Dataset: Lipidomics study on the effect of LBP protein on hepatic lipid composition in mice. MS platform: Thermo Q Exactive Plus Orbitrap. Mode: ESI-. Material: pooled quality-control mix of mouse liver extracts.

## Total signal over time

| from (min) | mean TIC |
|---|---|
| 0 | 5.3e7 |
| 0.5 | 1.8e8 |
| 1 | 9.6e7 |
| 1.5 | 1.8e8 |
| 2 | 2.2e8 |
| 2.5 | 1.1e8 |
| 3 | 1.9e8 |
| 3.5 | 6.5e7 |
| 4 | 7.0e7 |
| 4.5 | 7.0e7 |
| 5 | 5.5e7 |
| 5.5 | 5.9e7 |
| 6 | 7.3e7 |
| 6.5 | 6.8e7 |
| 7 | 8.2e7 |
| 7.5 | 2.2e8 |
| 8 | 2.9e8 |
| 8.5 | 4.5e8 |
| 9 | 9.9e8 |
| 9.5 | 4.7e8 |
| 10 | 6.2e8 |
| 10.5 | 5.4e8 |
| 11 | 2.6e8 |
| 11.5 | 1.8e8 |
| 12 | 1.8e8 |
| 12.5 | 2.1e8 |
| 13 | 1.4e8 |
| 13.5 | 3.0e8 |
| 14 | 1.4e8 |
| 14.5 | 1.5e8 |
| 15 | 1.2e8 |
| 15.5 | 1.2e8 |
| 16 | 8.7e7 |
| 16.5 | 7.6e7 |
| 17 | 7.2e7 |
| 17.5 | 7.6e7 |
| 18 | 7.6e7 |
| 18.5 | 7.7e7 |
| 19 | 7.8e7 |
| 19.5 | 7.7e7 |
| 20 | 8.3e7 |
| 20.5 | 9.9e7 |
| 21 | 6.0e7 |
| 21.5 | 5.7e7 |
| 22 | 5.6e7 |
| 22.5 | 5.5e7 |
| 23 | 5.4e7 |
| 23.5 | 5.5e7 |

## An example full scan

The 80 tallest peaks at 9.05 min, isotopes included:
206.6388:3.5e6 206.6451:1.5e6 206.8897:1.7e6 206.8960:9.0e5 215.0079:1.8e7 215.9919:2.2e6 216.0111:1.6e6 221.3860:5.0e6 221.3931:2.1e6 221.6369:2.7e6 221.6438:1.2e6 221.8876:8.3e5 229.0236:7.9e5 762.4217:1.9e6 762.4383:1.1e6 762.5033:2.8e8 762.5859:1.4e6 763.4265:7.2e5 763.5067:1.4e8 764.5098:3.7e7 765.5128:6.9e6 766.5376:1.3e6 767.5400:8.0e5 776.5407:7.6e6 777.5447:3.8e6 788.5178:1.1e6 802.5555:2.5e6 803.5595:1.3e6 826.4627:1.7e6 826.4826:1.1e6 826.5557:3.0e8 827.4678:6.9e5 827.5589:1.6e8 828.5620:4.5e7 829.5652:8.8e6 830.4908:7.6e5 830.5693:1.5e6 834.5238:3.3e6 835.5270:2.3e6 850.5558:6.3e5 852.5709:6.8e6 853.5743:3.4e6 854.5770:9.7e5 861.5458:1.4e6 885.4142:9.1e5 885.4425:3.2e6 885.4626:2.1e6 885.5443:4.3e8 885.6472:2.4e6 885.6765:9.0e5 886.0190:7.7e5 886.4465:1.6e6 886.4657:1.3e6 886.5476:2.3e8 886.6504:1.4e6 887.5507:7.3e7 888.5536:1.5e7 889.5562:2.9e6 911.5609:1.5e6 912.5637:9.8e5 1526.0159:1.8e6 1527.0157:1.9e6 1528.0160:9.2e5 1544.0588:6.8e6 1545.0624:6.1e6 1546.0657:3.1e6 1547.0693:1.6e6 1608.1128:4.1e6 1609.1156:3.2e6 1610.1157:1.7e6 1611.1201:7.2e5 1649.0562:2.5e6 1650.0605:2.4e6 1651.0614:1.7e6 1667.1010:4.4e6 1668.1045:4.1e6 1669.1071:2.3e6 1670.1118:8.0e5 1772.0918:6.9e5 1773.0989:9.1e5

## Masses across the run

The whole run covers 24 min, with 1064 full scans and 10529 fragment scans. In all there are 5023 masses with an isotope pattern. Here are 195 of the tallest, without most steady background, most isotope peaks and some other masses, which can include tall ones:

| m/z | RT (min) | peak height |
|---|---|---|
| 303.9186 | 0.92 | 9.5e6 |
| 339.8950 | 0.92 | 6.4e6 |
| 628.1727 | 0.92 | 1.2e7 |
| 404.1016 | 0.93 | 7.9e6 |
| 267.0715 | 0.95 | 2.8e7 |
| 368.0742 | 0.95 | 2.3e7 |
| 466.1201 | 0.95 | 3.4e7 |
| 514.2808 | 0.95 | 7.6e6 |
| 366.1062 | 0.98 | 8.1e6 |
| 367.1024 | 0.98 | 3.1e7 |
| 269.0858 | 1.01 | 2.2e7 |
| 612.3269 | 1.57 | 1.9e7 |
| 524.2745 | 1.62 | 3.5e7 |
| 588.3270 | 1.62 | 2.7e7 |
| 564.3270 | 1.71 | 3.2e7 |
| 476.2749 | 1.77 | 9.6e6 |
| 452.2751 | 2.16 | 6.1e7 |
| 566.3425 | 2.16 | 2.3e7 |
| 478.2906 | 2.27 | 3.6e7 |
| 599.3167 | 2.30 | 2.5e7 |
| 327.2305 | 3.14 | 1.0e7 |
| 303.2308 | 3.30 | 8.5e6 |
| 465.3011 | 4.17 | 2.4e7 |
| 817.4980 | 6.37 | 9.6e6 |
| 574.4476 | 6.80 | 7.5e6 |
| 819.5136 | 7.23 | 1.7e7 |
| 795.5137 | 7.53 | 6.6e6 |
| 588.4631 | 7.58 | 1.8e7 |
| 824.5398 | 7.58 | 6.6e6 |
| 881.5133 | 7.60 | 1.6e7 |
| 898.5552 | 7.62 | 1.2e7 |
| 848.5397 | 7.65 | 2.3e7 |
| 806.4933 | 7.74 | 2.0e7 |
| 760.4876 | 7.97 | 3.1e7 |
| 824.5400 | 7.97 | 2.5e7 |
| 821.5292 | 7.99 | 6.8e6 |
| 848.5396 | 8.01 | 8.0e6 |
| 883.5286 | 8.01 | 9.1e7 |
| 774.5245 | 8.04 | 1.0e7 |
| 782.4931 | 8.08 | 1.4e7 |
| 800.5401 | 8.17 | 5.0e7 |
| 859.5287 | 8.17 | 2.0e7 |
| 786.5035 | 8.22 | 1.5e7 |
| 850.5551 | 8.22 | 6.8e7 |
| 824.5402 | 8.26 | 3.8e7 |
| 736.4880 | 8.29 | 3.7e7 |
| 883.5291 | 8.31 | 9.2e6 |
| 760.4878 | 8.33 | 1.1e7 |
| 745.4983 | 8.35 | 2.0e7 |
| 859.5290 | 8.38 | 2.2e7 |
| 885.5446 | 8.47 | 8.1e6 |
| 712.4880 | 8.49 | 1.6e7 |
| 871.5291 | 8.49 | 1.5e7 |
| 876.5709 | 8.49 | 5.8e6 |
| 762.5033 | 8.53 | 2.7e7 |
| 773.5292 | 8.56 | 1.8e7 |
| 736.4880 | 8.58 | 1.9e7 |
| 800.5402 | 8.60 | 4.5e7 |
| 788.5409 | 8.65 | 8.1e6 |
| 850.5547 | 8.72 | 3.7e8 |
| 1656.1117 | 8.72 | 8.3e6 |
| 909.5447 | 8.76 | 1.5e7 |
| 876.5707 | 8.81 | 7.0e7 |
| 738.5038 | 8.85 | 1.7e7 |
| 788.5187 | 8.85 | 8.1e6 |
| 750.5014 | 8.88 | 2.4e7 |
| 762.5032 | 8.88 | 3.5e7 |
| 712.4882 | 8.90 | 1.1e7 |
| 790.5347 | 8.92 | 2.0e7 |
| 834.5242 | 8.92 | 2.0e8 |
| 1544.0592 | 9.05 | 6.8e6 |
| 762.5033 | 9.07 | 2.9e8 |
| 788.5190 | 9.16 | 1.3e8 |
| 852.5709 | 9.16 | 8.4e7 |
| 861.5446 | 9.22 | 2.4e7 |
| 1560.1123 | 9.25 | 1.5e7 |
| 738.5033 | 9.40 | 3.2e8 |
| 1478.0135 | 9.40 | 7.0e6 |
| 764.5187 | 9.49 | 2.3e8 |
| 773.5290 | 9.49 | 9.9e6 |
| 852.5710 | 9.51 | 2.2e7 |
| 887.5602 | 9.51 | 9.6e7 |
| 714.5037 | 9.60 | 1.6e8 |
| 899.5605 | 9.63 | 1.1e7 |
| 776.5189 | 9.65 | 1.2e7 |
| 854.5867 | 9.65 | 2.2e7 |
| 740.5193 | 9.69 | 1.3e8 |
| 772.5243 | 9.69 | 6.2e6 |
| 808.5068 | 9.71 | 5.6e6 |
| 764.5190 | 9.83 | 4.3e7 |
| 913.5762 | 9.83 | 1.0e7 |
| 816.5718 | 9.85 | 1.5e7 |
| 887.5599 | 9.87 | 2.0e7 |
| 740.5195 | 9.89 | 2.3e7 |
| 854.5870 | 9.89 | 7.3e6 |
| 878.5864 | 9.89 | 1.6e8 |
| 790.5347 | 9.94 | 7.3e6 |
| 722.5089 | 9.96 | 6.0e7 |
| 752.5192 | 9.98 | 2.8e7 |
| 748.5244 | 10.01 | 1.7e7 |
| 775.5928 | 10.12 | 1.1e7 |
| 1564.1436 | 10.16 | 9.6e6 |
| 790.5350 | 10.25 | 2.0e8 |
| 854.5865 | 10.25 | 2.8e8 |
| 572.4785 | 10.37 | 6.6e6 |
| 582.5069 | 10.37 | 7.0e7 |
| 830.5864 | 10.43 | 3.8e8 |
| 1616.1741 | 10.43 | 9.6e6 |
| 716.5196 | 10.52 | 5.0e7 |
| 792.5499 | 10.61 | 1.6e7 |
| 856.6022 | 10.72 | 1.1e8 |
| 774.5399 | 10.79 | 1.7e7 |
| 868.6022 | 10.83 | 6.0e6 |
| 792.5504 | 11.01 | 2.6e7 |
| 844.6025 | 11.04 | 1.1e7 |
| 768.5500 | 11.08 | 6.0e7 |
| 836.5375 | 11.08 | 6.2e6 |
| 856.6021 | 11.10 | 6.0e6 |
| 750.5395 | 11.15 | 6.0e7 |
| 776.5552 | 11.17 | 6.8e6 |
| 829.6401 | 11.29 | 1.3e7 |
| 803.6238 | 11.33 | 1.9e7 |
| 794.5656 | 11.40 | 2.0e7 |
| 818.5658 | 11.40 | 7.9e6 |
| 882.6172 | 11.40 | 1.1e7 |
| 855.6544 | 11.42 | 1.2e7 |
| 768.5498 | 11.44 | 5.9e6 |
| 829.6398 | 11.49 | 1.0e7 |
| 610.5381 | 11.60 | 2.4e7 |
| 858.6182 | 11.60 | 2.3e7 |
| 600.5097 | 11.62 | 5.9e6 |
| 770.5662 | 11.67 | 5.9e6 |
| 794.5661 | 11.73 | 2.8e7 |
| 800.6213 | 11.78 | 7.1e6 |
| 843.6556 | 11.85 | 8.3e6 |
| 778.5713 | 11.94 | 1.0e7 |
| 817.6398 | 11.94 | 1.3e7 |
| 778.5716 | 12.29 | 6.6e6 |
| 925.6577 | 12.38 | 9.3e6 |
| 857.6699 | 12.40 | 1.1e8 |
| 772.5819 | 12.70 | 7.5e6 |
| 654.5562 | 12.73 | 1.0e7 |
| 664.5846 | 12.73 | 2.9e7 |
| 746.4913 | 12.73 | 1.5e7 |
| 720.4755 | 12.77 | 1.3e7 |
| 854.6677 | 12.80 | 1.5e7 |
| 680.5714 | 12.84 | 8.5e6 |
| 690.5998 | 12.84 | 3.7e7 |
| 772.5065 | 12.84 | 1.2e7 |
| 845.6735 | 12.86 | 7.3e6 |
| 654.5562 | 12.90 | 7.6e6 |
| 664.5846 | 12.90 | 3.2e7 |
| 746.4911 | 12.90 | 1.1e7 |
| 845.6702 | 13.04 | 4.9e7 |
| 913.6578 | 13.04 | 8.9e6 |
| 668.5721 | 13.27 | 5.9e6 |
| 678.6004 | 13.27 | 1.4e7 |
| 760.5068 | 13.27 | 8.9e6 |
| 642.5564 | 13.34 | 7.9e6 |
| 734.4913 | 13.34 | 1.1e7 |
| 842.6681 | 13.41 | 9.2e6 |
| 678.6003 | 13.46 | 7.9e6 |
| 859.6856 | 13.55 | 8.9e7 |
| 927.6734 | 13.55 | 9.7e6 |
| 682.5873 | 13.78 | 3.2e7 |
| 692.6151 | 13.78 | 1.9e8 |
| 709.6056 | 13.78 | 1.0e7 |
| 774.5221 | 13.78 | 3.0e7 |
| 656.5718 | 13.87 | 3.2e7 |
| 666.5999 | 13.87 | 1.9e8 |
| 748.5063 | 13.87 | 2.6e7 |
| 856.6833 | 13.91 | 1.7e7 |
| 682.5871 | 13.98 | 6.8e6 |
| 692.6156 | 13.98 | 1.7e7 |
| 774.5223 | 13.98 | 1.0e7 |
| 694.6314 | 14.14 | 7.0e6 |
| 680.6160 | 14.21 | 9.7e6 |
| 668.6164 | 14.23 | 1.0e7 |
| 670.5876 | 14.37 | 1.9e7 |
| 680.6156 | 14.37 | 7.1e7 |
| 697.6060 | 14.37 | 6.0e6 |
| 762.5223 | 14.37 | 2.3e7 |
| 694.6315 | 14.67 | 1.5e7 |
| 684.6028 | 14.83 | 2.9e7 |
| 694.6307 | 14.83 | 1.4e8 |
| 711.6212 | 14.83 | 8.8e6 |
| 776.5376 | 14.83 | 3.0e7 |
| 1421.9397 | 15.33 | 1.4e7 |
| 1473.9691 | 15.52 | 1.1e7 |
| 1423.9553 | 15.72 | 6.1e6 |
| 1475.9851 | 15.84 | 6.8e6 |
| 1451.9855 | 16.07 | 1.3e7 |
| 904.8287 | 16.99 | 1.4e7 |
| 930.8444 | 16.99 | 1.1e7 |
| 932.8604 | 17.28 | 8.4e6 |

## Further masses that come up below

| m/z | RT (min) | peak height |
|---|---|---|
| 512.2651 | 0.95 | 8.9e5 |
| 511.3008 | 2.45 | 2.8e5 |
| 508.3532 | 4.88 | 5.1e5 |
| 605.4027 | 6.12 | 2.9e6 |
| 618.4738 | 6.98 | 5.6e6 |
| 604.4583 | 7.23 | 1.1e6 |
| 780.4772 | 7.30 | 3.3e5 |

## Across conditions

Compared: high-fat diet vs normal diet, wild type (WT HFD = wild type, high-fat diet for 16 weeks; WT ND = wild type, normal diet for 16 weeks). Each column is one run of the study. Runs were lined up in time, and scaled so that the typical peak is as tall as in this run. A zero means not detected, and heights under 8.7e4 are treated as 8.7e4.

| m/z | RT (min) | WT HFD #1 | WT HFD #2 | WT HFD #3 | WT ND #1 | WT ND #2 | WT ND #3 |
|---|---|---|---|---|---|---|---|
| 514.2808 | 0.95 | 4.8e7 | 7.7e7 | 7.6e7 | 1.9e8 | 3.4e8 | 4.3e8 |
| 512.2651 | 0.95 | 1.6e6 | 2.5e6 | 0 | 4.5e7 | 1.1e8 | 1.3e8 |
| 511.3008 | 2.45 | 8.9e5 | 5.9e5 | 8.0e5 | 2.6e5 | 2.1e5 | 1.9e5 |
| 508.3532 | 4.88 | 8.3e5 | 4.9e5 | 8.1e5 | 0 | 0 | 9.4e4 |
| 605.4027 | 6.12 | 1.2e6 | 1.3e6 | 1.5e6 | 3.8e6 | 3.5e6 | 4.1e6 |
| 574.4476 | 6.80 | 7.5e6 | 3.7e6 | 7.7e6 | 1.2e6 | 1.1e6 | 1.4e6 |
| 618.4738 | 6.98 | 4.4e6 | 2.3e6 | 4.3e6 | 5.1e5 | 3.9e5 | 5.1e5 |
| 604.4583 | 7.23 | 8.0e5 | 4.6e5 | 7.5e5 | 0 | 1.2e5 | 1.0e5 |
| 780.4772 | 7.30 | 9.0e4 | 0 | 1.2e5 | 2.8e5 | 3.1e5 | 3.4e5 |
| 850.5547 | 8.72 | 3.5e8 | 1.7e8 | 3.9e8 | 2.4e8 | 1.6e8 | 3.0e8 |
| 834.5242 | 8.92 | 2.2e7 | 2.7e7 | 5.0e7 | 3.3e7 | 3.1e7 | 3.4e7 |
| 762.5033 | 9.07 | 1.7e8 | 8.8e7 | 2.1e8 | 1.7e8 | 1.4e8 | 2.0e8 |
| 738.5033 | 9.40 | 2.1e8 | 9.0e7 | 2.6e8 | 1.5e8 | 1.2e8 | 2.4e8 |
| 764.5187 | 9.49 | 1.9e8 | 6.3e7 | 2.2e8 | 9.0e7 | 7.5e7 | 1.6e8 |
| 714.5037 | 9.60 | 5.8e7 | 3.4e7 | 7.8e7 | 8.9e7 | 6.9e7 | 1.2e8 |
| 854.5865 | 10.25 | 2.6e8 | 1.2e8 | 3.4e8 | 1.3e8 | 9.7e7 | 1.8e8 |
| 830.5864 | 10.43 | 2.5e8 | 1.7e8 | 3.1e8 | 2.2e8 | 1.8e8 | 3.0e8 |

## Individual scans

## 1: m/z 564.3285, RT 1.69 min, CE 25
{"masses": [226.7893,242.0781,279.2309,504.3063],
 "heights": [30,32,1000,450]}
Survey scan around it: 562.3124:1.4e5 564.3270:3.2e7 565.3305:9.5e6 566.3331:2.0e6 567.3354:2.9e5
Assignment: Lipid: LPC 18:2 (C26H50NO7P, [M+HCOO]-).
Peaks:
- 504.3063 C25H47NO7P-
- 279.2309 C18H31O2-

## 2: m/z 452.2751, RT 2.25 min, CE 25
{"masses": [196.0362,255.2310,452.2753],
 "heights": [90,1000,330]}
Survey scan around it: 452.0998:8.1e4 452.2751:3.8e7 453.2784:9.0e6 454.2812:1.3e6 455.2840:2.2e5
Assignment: [M-H]- of LPE 16:0, C21H44NO7P (rule-based lipid annotation). The spectrum gives chain length, not branching or attachment site.
Peaks:
- 452.2753 precursor
- 255.2310 C16H31O2-
- 196.0362 C5H11NO5P-

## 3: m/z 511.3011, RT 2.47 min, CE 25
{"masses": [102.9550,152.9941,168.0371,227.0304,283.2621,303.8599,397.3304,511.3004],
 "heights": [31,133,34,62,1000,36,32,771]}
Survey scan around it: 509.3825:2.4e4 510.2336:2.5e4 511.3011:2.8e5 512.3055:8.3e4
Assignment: Lipid: LPG 18:0 (C24H49O9P, [M-H]-). Branching and the place of the chain on the backbone are not determined.
Peaks:
- 511.3004 precursor
- 283.2621 C18H35O2-
- 227.0304 C6H12O7P-
- 152.9941 C3H6O5P-

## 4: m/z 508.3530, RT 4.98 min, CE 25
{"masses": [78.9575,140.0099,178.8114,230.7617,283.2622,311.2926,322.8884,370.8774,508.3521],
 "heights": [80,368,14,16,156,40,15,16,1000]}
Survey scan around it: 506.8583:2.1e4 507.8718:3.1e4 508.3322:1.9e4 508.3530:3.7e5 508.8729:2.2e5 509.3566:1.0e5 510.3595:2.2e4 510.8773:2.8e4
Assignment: Tentatively CC(C)CCCC(C)C1CCC2C3CC=C4CC(OP(=O)(O)OCCN)CCC4(C)C3CCC12C (C29H52NO4P, [M-H]-). Confidence 0.56.
Candidates for C29H52NO4P [M-H]-, with the chance of each:
- CC(C)CCCC(C)C1CCC2C3CC=C4CC(OP(=O)(O)OCCN)CCC4(C)C3CCC12C 56%
- none of these 44%
Peaks:
- 508.3521 precursor
- 140.0099 C2H7NO4P-
- 78.9575 O3P-

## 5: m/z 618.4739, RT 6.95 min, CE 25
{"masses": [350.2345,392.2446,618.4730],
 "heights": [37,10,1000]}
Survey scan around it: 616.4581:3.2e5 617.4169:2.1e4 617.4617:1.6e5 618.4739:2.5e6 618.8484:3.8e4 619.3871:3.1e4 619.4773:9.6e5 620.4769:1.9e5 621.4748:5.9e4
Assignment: C34H68NO6S-; most likely C34H69NO6S as [M-H]-. No structure assigned. Confidence 0.99. Class: Fatty Acyls.
Candidates for C34H69NO6S [M-H]-, with the chance of each:
- Sulfobacin A, CC(C)CCCCCCCCCCCC(O)CC(=O)NC(CS(=O)(=O)O)C(O)CCCCCCCCCCCC(C)C 39%
- none of these 61%
Peaks:
- 618.4730 precursor
- 392.2446 C19H38NO5S-
- 350.2345 C17H36NO4S-

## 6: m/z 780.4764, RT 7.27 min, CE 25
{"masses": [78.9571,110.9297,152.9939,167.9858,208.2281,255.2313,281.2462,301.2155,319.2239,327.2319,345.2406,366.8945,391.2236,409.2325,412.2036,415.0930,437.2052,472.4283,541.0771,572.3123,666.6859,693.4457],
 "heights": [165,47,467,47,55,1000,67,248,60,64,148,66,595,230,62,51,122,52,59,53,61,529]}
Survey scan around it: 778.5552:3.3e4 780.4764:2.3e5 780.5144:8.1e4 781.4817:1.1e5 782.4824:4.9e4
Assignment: Lipid: PS 16:0_20:5 (C42H72NO10P, [M-H]-).
Peaks:
- 693.4457 C39H66O8P-
- 437.2052 C23H34O6P-
- 415.0930 C21H20O7P-
- 412.2036 C31H26N-
- 409.2325 C19H38O7P-
- 391.2236 C19H36O6P-
- 345.2406 C22H33O3-
- 301.2155 C20H29O2-
- 281.2462 C18H33O2-
- 255.2313 C16H31O2-
- 152.9939 C3H6O5P-

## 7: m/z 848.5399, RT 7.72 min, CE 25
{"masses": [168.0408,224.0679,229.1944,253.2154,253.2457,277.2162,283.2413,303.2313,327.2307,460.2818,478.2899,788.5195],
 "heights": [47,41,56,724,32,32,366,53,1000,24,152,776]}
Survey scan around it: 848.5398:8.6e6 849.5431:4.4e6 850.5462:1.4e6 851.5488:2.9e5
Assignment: Lipid: PC 16:1_22:6 (C46H78NO8P, [M+HCOO]-).
Peaks:
- 788.5195 C45H75NO8P-
- 478.2899 C23H45NO7P-
- 327.2307 C22H31O2-
- 303.2313 C20H31O2-
- 283.2413 C21H31-
- 253.2154 C16H29O2-
- 229.1944 C17H25-
- 224.0679 C7H15NO5P-

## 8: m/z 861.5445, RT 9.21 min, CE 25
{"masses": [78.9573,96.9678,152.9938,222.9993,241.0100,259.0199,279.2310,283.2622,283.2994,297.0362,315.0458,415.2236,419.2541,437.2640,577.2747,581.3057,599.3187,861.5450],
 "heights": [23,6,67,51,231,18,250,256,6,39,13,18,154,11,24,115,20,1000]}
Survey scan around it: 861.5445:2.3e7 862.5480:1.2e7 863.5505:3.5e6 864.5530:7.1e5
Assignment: The fragments point to phosphatidylinositol: PI 18:0_18:2, C45H83O13P, [M-H]-. Double-bond positions are not determined.
Peaks:
- 861.5450 precursor
- 581.3057 C27H50O11P-
- 577.2747 C27H46O11P-
- 437.2640 C21H42O7P-
- 419.2541 C21H40O6P-
- 415.2236 C28H31O3-
- 315.0458 C9H16O10P-
- 297.0362 C9H14O9P-
- 283.2622 C18H35O2-
- 279.2310 C18H31O2-
- 259.0199 C6H12O9P-
- 241.0100 C6H10O8P-
- 222.9993 C6H8O7P-
- 152.9938 C3H6O5P-

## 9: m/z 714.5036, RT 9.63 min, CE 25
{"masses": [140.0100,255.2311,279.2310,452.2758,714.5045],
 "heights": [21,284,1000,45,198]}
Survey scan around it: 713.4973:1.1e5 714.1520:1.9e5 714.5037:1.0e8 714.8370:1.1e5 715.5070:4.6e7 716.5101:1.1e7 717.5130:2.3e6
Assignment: [M-H]- of PE 16:0_18:2, C39H74NO8P (rule-based lipid annotation). Chain lengths come from the fragments; sn-positions and double-bond positions are open.
Peaks:
- 714.5045 precursor
- 452.2758 C21H43NO7P-
- 279.2310 C18H31O2-
- 255.2311 C16H31O2-

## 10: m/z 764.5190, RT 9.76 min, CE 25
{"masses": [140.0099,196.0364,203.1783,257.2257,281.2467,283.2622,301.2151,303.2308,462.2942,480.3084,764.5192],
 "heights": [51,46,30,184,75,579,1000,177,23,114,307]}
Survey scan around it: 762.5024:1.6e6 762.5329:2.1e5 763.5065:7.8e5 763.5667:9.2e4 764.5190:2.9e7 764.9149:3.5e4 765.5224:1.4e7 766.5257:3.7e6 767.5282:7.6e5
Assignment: [M-H]- of PE 18:0_20:5, C43H76NO8P (rule-based lipid annotation).
Peaks:
- 764.5192 precursor
- 303.2308 C20H31O2-
- 301.2151 C20H29O2-
- 283.2622 C18H35O2-
- 281.2467 C18H33O2-
- 257.2257 C19H29-
- 196.0364 C5H11NO5P-
- 140.0099 C2H7NO4P-

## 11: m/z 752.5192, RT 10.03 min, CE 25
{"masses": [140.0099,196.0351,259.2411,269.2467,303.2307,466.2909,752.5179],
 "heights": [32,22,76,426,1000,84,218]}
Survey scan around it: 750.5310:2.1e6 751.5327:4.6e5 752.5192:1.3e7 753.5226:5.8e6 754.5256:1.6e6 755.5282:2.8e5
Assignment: Lipid: PE 17:0_20:4 (C42H76NO8P, [M-H]-).
Peaks:
- 752.5179 precursor
- 466.2909 C22H45NO7P-
- 303.2307 C20H31O2-
- 269.2467 C17H33O2-
- 259.2411 C19H31-

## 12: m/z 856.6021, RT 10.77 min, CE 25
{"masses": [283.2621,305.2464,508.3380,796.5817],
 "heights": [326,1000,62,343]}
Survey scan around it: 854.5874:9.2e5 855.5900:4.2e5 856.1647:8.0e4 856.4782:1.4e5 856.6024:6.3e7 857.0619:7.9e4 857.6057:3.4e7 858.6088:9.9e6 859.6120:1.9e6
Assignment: Fragments are those of a phosphatidylcholine. Mass fits PC 18:0_20:3, C46H86NO8P, as [M+HCOO]-. Double-bond positions are not determined.
Peaks:
- 796.5817 C45H83NO8P-
- 508.3380 C25H51NO7P-
- 305.2464 C20H33O2-
- 283.2621 C18H35O2-

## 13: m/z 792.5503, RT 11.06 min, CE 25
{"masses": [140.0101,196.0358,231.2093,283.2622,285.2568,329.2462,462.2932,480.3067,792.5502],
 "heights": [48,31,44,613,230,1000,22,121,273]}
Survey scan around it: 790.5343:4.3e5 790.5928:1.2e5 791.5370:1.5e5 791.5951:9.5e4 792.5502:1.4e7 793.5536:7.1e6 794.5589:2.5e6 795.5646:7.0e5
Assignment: phosphatidylethanolamine; PE 18:0_22:5; C45H80NO8P; [M-H]-. Double-bond positions are not determined.
Peaks:
- 792.5502 precursor
- 480.3067 C23H47NO7P-
- 329.2462 C22H33O2-
- 285.2568 C21H33-
- 283.2622 C18H35O2-
- 231.2093 C17H27-
- 140.0101 C2H7NO4P-

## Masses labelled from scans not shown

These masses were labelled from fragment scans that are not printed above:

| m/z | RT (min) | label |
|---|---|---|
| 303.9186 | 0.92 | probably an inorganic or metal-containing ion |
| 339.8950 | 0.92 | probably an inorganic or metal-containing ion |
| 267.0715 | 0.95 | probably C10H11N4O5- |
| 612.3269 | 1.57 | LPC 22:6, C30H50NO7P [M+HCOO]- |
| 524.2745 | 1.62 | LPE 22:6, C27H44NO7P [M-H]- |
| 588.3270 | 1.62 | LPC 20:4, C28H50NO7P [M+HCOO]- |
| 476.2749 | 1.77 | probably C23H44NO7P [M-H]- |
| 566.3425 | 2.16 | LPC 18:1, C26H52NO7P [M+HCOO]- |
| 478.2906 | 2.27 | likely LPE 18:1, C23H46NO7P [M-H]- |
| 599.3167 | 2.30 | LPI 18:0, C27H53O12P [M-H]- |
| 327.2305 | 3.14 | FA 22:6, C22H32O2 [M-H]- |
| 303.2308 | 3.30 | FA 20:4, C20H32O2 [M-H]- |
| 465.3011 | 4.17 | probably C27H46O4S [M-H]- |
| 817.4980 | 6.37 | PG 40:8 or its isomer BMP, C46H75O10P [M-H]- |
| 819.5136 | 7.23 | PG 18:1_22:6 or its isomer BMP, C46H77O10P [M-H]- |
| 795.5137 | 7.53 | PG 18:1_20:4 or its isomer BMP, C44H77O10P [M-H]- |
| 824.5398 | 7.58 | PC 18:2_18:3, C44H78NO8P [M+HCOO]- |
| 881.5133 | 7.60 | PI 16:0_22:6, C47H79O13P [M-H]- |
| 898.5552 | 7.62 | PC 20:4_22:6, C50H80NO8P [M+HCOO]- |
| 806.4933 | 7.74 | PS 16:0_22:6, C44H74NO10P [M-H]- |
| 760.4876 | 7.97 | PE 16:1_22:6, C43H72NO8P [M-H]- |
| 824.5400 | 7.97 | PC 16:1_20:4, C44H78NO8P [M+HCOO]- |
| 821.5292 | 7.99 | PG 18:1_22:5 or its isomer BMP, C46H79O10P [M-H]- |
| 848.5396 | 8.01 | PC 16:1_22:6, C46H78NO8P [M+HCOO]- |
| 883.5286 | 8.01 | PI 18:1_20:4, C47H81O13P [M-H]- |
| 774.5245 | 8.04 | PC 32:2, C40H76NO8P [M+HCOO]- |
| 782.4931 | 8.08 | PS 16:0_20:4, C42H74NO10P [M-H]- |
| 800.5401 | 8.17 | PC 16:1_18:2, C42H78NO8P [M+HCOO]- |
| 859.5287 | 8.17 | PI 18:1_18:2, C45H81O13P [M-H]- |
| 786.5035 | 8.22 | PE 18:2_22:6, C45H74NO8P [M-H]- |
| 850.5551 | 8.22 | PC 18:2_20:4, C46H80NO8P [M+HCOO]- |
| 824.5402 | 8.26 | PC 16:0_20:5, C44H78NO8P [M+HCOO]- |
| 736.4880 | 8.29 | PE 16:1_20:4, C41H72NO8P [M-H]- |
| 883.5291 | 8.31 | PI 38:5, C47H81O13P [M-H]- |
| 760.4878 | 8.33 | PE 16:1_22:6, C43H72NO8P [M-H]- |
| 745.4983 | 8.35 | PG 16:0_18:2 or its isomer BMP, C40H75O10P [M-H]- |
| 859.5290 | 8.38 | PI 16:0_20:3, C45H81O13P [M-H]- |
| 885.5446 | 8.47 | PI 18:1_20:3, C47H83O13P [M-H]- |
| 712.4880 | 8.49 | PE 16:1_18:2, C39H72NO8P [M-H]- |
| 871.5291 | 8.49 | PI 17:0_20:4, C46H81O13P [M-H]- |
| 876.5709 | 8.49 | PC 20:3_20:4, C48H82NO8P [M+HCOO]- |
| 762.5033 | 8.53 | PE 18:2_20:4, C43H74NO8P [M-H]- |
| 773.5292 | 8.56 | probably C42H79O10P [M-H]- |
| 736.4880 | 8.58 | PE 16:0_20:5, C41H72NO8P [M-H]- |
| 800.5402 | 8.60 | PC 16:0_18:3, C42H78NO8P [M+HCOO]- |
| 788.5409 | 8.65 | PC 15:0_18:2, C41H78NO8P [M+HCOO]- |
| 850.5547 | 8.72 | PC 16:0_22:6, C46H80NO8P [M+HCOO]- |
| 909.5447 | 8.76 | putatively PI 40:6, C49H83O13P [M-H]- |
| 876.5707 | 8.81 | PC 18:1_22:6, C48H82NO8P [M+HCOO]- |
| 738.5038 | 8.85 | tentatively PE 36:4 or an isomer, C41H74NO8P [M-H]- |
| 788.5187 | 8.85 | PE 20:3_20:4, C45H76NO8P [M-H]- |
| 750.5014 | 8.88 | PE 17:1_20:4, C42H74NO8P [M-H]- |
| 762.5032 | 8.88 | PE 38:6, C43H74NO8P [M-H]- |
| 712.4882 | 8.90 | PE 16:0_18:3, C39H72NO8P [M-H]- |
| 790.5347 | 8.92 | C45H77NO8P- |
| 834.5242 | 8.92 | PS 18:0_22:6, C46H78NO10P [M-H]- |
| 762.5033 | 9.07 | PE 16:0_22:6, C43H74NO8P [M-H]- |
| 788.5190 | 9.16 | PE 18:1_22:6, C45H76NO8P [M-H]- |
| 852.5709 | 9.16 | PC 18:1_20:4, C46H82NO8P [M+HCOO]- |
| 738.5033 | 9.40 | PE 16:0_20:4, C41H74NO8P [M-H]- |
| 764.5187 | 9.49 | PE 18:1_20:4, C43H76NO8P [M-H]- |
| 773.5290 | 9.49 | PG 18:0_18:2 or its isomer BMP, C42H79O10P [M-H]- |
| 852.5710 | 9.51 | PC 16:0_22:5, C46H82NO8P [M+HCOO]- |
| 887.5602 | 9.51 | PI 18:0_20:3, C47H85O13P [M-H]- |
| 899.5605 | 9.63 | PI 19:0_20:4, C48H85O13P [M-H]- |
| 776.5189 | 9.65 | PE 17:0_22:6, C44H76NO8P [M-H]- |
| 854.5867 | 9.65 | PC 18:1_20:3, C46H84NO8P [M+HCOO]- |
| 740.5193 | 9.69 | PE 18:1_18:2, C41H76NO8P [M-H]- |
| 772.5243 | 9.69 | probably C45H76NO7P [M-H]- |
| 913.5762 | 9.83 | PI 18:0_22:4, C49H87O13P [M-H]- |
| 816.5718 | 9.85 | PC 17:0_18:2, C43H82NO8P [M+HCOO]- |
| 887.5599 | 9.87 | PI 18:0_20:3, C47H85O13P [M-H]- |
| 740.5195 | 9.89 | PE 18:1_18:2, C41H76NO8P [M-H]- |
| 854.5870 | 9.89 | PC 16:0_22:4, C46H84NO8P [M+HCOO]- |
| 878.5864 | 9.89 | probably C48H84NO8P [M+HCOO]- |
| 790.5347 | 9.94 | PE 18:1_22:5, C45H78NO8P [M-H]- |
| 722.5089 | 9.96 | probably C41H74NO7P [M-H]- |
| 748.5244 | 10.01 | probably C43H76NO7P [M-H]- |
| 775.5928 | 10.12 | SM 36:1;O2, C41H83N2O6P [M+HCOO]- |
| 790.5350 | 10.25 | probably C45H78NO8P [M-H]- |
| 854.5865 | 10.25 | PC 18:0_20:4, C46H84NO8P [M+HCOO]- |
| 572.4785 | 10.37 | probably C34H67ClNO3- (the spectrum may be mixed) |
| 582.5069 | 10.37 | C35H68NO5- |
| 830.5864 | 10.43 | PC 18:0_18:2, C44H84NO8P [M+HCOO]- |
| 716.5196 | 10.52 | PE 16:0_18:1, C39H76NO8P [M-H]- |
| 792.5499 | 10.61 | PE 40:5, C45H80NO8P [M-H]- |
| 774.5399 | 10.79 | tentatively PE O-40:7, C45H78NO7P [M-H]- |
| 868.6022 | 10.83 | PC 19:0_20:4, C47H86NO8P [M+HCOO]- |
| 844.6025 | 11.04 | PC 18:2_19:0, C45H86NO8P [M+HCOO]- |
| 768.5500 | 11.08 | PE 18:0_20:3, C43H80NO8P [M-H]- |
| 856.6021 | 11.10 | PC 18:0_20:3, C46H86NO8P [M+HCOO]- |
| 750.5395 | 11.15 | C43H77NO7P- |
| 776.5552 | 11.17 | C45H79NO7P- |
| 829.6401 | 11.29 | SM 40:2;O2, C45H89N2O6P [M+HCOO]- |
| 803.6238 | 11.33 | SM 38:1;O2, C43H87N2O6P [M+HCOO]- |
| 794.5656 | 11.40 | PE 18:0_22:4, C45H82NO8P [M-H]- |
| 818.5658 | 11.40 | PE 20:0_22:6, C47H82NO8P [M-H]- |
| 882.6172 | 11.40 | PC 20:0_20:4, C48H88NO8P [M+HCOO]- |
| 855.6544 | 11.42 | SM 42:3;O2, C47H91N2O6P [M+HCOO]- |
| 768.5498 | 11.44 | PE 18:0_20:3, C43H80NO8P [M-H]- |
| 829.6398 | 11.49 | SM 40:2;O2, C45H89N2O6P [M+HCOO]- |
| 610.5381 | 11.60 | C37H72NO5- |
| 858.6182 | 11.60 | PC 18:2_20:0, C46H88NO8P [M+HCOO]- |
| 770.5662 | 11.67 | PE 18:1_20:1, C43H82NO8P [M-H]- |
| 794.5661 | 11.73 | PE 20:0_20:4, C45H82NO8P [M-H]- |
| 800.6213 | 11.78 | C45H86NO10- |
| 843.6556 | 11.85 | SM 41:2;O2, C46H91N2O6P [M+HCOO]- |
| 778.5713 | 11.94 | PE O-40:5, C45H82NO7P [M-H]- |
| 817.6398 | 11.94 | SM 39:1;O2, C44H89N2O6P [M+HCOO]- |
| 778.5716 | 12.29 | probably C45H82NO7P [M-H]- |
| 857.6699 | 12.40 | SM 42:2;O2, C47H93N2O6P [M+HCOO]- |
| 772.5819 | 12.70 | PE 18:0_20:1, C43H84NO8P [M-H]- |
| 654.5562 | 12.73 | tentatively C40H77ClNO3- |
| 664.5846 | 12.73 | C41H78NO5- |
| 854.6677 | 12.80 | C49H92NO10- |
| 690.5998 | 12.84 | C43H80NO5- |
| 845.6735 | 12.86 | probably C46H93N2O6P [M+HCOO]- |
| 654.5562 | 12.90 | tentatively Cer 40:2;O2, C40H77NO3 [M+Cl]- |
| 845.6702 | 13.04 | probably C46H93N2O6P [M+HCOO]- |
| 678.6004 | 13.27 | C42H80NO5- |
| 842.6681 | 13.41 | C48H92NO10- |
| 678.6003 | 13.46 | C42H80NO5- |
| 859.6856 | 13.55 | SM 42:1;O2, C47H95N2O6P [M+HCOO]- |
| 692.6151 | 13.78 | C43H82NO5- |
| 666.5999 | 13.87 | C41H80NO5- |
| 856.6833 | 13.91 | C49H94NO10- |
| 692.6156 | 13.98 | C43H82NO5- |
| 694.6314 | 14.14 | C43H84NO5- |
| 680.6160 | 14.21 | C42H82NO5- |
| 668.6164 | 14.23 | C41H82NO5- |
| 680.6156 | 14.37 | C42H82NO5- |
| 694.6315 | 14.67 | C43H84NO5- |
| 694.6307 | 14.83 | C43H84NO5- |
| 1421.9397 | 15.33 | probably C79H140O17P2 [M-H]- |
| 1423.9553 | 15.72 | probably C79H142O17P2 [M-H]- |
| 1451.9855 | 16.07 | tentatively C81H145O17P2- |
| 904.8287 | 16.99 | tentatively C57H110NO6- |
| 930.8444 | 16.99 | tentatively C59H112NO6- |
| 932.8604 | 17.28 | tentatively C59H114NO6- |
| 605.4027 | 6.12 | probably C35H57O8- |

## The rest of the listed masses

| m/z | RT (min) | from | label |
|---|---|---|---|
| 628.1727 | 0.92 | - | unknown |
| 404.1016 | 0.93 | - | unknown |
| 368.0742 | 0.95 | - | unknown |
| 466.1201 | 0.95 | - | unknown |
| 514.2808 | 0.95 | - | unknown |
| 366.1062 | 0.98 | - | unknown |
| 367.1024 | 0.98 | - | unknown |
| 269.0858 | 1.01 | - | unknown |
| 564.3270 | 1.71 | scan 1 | LPC 18:2, C26H50NO7P [M+HCOO]- |
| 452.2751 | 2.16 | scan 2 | LPE 16:0, C21H44NO7P [M-H]- |
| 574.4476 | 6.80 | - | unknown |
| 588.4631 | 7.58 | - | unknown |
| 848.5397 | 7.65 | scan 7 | PC 16:1_22:6, C46H78NO8P [M+HCOO]- |
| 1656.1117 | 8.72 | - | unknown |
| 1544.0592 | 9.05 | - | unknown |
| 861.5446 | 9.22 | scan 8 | PI 18:0_18:2, C45H83O13P [M-H]- |
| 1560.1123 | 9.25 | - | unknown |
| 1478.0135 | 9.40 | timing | probably [2M-H]- of the molecule that gives 738.5033 (PE 16:0_20:4) |
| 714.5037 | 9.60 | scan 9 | PE 16:0_18:2, C39H74NO8P [M-H]- |
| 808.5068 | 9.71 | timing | probably [M-H+HCOONa]- of the molecule that gives 740.5193 (PE 18:1_18:2) |
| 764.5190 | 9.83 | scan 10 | PE 18:0_20:5, C43H76NO8P [M-H]- |
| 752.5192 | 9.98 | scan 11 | PE 17:0_20:4, C42H76NO8P [M-H]- |
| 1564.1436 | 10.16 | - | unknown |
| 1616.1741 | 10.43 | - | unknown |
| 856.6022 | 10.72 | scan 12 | PC 18:0_20:3, C46H86NO8P [M+HCOO]- |
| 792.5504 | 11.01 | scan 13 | PE 18:0_22:5, C45H80NO8P [M-H]- |
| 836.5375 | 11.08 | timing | probably [M-H+HCOONa]- of the molecule that gives 768.5500 (PE 18:0_20:3) |
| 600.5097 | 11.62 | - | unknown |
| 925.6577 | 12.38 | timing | probably [M+HCOO+HCOONa]- of the molecule that gives 857.6699 (SM 42:2;O2) |
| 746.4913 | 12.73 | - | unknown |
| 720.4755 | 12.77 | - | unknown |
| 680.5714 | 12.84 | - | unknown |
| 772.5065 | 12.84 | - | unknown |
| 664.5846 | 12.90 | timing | probably [M+HCOO]- of the molecule that gives 654.5562 (tentatively Cer 40:2;O2) |
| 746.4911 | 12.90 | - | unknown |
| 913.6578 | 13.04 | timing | probably [M+HCOO+HCOONa]- of the molecule that gives 845.6702 (C46H93N2O6P) |
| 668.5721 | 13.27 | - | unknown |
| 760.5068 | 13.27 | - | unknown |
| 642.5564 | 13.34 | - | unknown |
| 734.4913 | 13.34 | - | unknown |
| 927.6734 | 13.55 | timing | probably [M+HCOO+HCOONa]- of the molecule that gives 859.6856 (SM 42:1;O2) |
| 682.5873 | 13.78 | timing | probably [M+Cl]- of the molecule that gives 692.6151 (C42H81NO3) |
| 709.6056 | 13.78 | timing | probably [M+NO3]- of the molecule that gives 692.6151 (C42H81NO3) |
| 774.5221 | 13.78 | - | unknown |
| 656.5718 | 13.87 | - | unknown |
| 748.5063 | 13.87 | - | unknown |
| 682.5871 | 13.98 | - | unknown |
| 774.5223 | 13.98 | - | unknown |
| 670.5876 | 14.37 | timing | probably [M+Cl]- of the molecule that gives 680.6156 (C41H81NO3) |
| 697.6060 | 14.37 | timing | probably [M+NO3]- of the molecule that gives 680.6156 (C41H81NO3) |
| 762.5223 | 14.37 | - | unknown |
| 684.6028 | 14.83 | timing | probably [M+Cl]- of the molecule that gives 694.6307 (C42H83NO3) |
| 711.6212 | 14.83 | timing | probably [M+NO3]- of the molecule that gives 694.6307 (C42H83NO3) |
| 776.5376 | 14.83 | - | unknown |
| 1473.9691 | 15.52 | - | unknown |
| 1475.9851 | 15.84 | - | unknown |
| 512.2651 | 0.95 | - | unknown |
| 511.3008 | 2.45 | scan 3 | LPG 18:0, C24H49O9P [M-H]- |
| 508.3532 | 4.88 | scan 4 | tentatively CC(C)CCCC(C)C1CCC2C3CC=C4CC(OP(=O)(O)OCCN)CCC4(C)C3CCC12C, C29H52NO4P [M-H]- |
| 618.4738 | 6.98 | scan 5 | probably C34H69NO6S [M-H]- |
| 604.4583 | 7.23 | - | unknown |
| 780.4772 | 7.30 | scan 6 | PS 16:0_20:5, C42H72NO10P [M-H]- |

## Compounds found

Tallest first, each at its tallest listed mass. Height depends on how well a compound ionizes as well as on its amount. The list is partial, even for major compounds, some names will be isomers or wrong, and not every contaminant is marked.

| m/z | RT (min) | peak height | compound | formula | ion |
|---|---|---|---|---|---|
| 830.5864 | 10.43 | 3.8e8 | PC 18:0_18:2 | C44H84NO8P | [M+HCOO]- |
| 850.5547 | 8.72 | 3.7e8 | PC 16:0_22:6 | C46H80NO8P | [M+HCOO]- |
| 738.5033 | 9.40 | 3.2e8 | PE 16:0_20:4 | C41H74NO8P | [M-H]- |
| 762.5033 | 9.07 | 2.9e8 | PE 16:0_22:6 | C43H74NO8P | [M-H]- |
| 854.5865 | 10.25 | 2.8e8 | PC 18:0_20:4 | C46H84NO8P | [M+HCOO]- |
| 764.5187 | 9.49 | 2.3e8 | PE 18:1_20:4 | C43H76NO8P | [M-H]- |
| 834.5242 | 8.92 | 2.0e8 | PS 18:0_22:6 | C46H78NO10P | [M-H]- |
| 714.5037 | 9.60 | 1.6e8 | PE 16:0_18:2 | C39H74NO8P | [M-H]- |
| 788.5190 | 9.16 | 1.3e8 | PE 18:1_22:6 | C45H76NO8P | [M-H]- |
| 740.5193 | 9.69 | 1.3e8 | PE 18:1_18:2 | C41H76NO8P | [M-H]- |
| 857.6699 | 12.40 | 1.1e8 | SM 42:2;O2 | C47H93N2O6P | [M+HCOO]- |
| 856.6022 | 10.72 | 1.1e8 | PC 18:0_20:3 | C46H86NO8P | [M+HCOO]- |
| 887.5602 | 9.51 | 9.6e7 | PI 18:0_20:3 | C47H85O13P | [M-H]- |
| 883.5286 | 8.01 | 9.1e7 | PI 18:1_20:4 | C47H81O13P | [M-H]- |
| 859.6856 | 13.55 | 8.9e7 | SM 42:1;O2 | C47H95N2O6P | [M+HCOO]- |
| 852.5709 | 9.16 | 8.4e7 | PC 18:1_20:4 | C46H82NO8P | [M+HCOO]- |
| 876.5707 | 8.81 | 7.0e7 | PC 18:1_22:6 | C48H82NO8P | [M+HCOO]- |
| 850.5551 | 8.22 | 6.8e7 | PC 18:2_20:4 | C46H80NO8P | [M+HCOO]- |
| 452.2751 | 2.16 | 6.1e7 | LPE 16:0 | C21H44NO7P | [M-H]- |
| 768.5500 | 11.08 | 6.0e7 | PE 18:0_20:3 | C43H80NO8P | [M-H]- |
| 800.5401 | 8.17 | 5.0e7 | PC 16:1_18:2 | C42H78NO8P | [M+HCOO]- |
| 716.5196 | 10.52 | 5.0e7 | PE 16:0_18:1 | C39H76NO8P | [M-H]- |
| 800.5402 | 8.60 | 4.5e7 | PC 16:0_18:3 | C42H78NO8P | [M+HCOO]- |
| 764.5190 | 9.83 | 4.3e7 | PE 18:0_20:5 | C43H76NO8P | [M-H]- |
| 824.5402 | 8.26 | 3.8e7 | PC 16:0_20:5 | C44H78NO8P | [M+HCOO]- |
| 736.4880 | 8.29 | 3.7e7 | PE 16:1_20:4 | C41H72NO8P | [M-H]- |
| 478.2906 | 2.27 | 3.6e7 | likely LPE 18:1 | C23H46NO7P | [M-H]- |
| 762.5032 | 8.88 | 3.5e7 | PE 38:6 | C43H74NO8P | [M-H]- |
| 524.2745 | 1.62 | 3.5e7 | LPE 22:6 | C27H44NO7P | [M-H]- |
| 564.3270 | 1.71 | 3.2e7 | LPC 18:2 | C26H50NO7P | [M+HCOO]- |
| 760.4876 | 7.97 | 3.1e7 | PE 16:1_22:6 | C43H72NO8P | [M-H]- |
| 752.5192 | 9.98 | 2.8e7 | PE 17:0_20:4 | C42H76NO8P | [M-H]- |
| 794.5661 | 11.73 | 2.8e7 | PE 20:0_20:4 | C45H82NO8P | [M-H]- |
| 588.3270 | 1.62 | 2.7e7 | LPC 20:4 | C28H50NO7P | [M+HCOO]- |
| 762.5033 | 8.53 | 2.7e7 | PE 18:2_20:4 | C43H74NO8P | [M-H]- |
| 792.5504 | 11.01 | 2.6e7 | PE 18:0_22:5 | C45H80NO8P | [M-H]- |
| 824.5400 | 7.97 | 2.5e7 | PC 16:1_20:4 | C44H78NO8P | [M+HCOO]- |
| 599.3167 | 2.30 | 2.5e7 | LPI 18:0 | C27H53O12P | [M-H]- |
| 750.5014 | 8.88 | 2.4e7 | PE 17:1_20:4 | C42H74NO8P | [M-H]- |
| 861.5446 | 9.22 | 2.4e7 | PI 18:0_18:2 | C45H83O13P | [M-H]- |
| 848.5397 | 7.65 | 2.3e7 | PC 16:1_22:6 | C46H78NO8P | [M+HCOO]- |
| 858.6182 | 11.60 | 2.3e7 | PC 18:2_20:0 | C46H88NO8P | [M+HCOO]- |
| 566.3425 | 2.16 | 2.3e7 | LPC 18:1 | C26H52NO7P | [M+HCOO]- |
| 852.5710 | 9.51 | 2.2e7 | PC 16:0_22:5 | C46H82NO8P | [M+HCOO]- |
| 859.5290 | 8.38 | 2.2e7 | PI 16:0_20:3 | C45H81O13P | [M-H]- |

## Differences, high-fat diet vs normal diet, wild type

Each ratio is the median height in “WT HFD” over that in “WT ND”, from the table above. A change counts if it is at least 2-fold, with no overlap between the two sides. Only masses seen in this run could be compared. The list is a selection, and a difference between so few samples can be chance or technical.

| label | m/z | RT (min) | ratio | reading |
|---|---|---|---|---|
| tentatively CC(C)CCCC(C)C1CCC2C3CC=C4CC(OP(=O)(O)OCCN)CCC4(C)C3CCC12C, C29H52NO4P [M-H]- | 508.3532 | 4.88 | over 9.3 | more in WT HFD |
| probably C34H69NO6S [M-H]- | 618.4738 | 6.98 | 8.4 | more in WT HFD |
| unknown | 604.4583 | 7.23 | 7.5 | more in WT HFD |
| unknown | 574.4476 | 6.80 | 6.2 | more in WT HFD |
| LPG 18:0, C24H49O9P [M-H]- | 511.3008 | 2.45 | 3.8 | more in WT HFD |
| PE 18:1_20:4, C43H76NO8P [M-H]- | 764.5187 | 9.49 | 2.1 | not clearly different |
| PC 18:0_20:4, C46H84NO8P [M+HCOO]- | 854.5865 | 10.25 | 2 | not clearly different |
| PC 16:0_22:6, C46H80NO8P [M+HCOO]- | 850.5547 | 8.72 | 1.46 | not clearly different |
| PE 16:0_20:4, C41H74NO8P [M-H]- | 738.5033 | 9.40 | 1.4 | not clearly different |
| PC 18:0_18:2, C44H84NO8P [M+HCOO]- | 830.5864 | 10.43 | 1.1 | not clearly different |
| PE 16:0_22:6, C43H74NO8P [M-H]- | 762.5033 | 9.07 | 1 | not clearly different |
| PS 18:0_22:6, C46H78NO10P [M-H]- | 834.5242 | 8.92 | 0.82 | not clearly different |
| PE 16:0_18:2, C39H74NO8P [M-H]- | 714.5037 | 9.60 | 0.65 | not clearly different |
| probably C35H57O8- | 605.4027 | 6.12 | 0.34 | less in WT HFD |
| PS 16:0_20:5, C42H72NO10P [M-H]- | 780.4772 | 7.30 | 0.29 | less in WT HFD |
| unknown | 514.2808 | 0.95 | 0.22 | less in WT HFD |
| unknown | 512.2651 | 0.95 | 0.015 | less in WT HFD |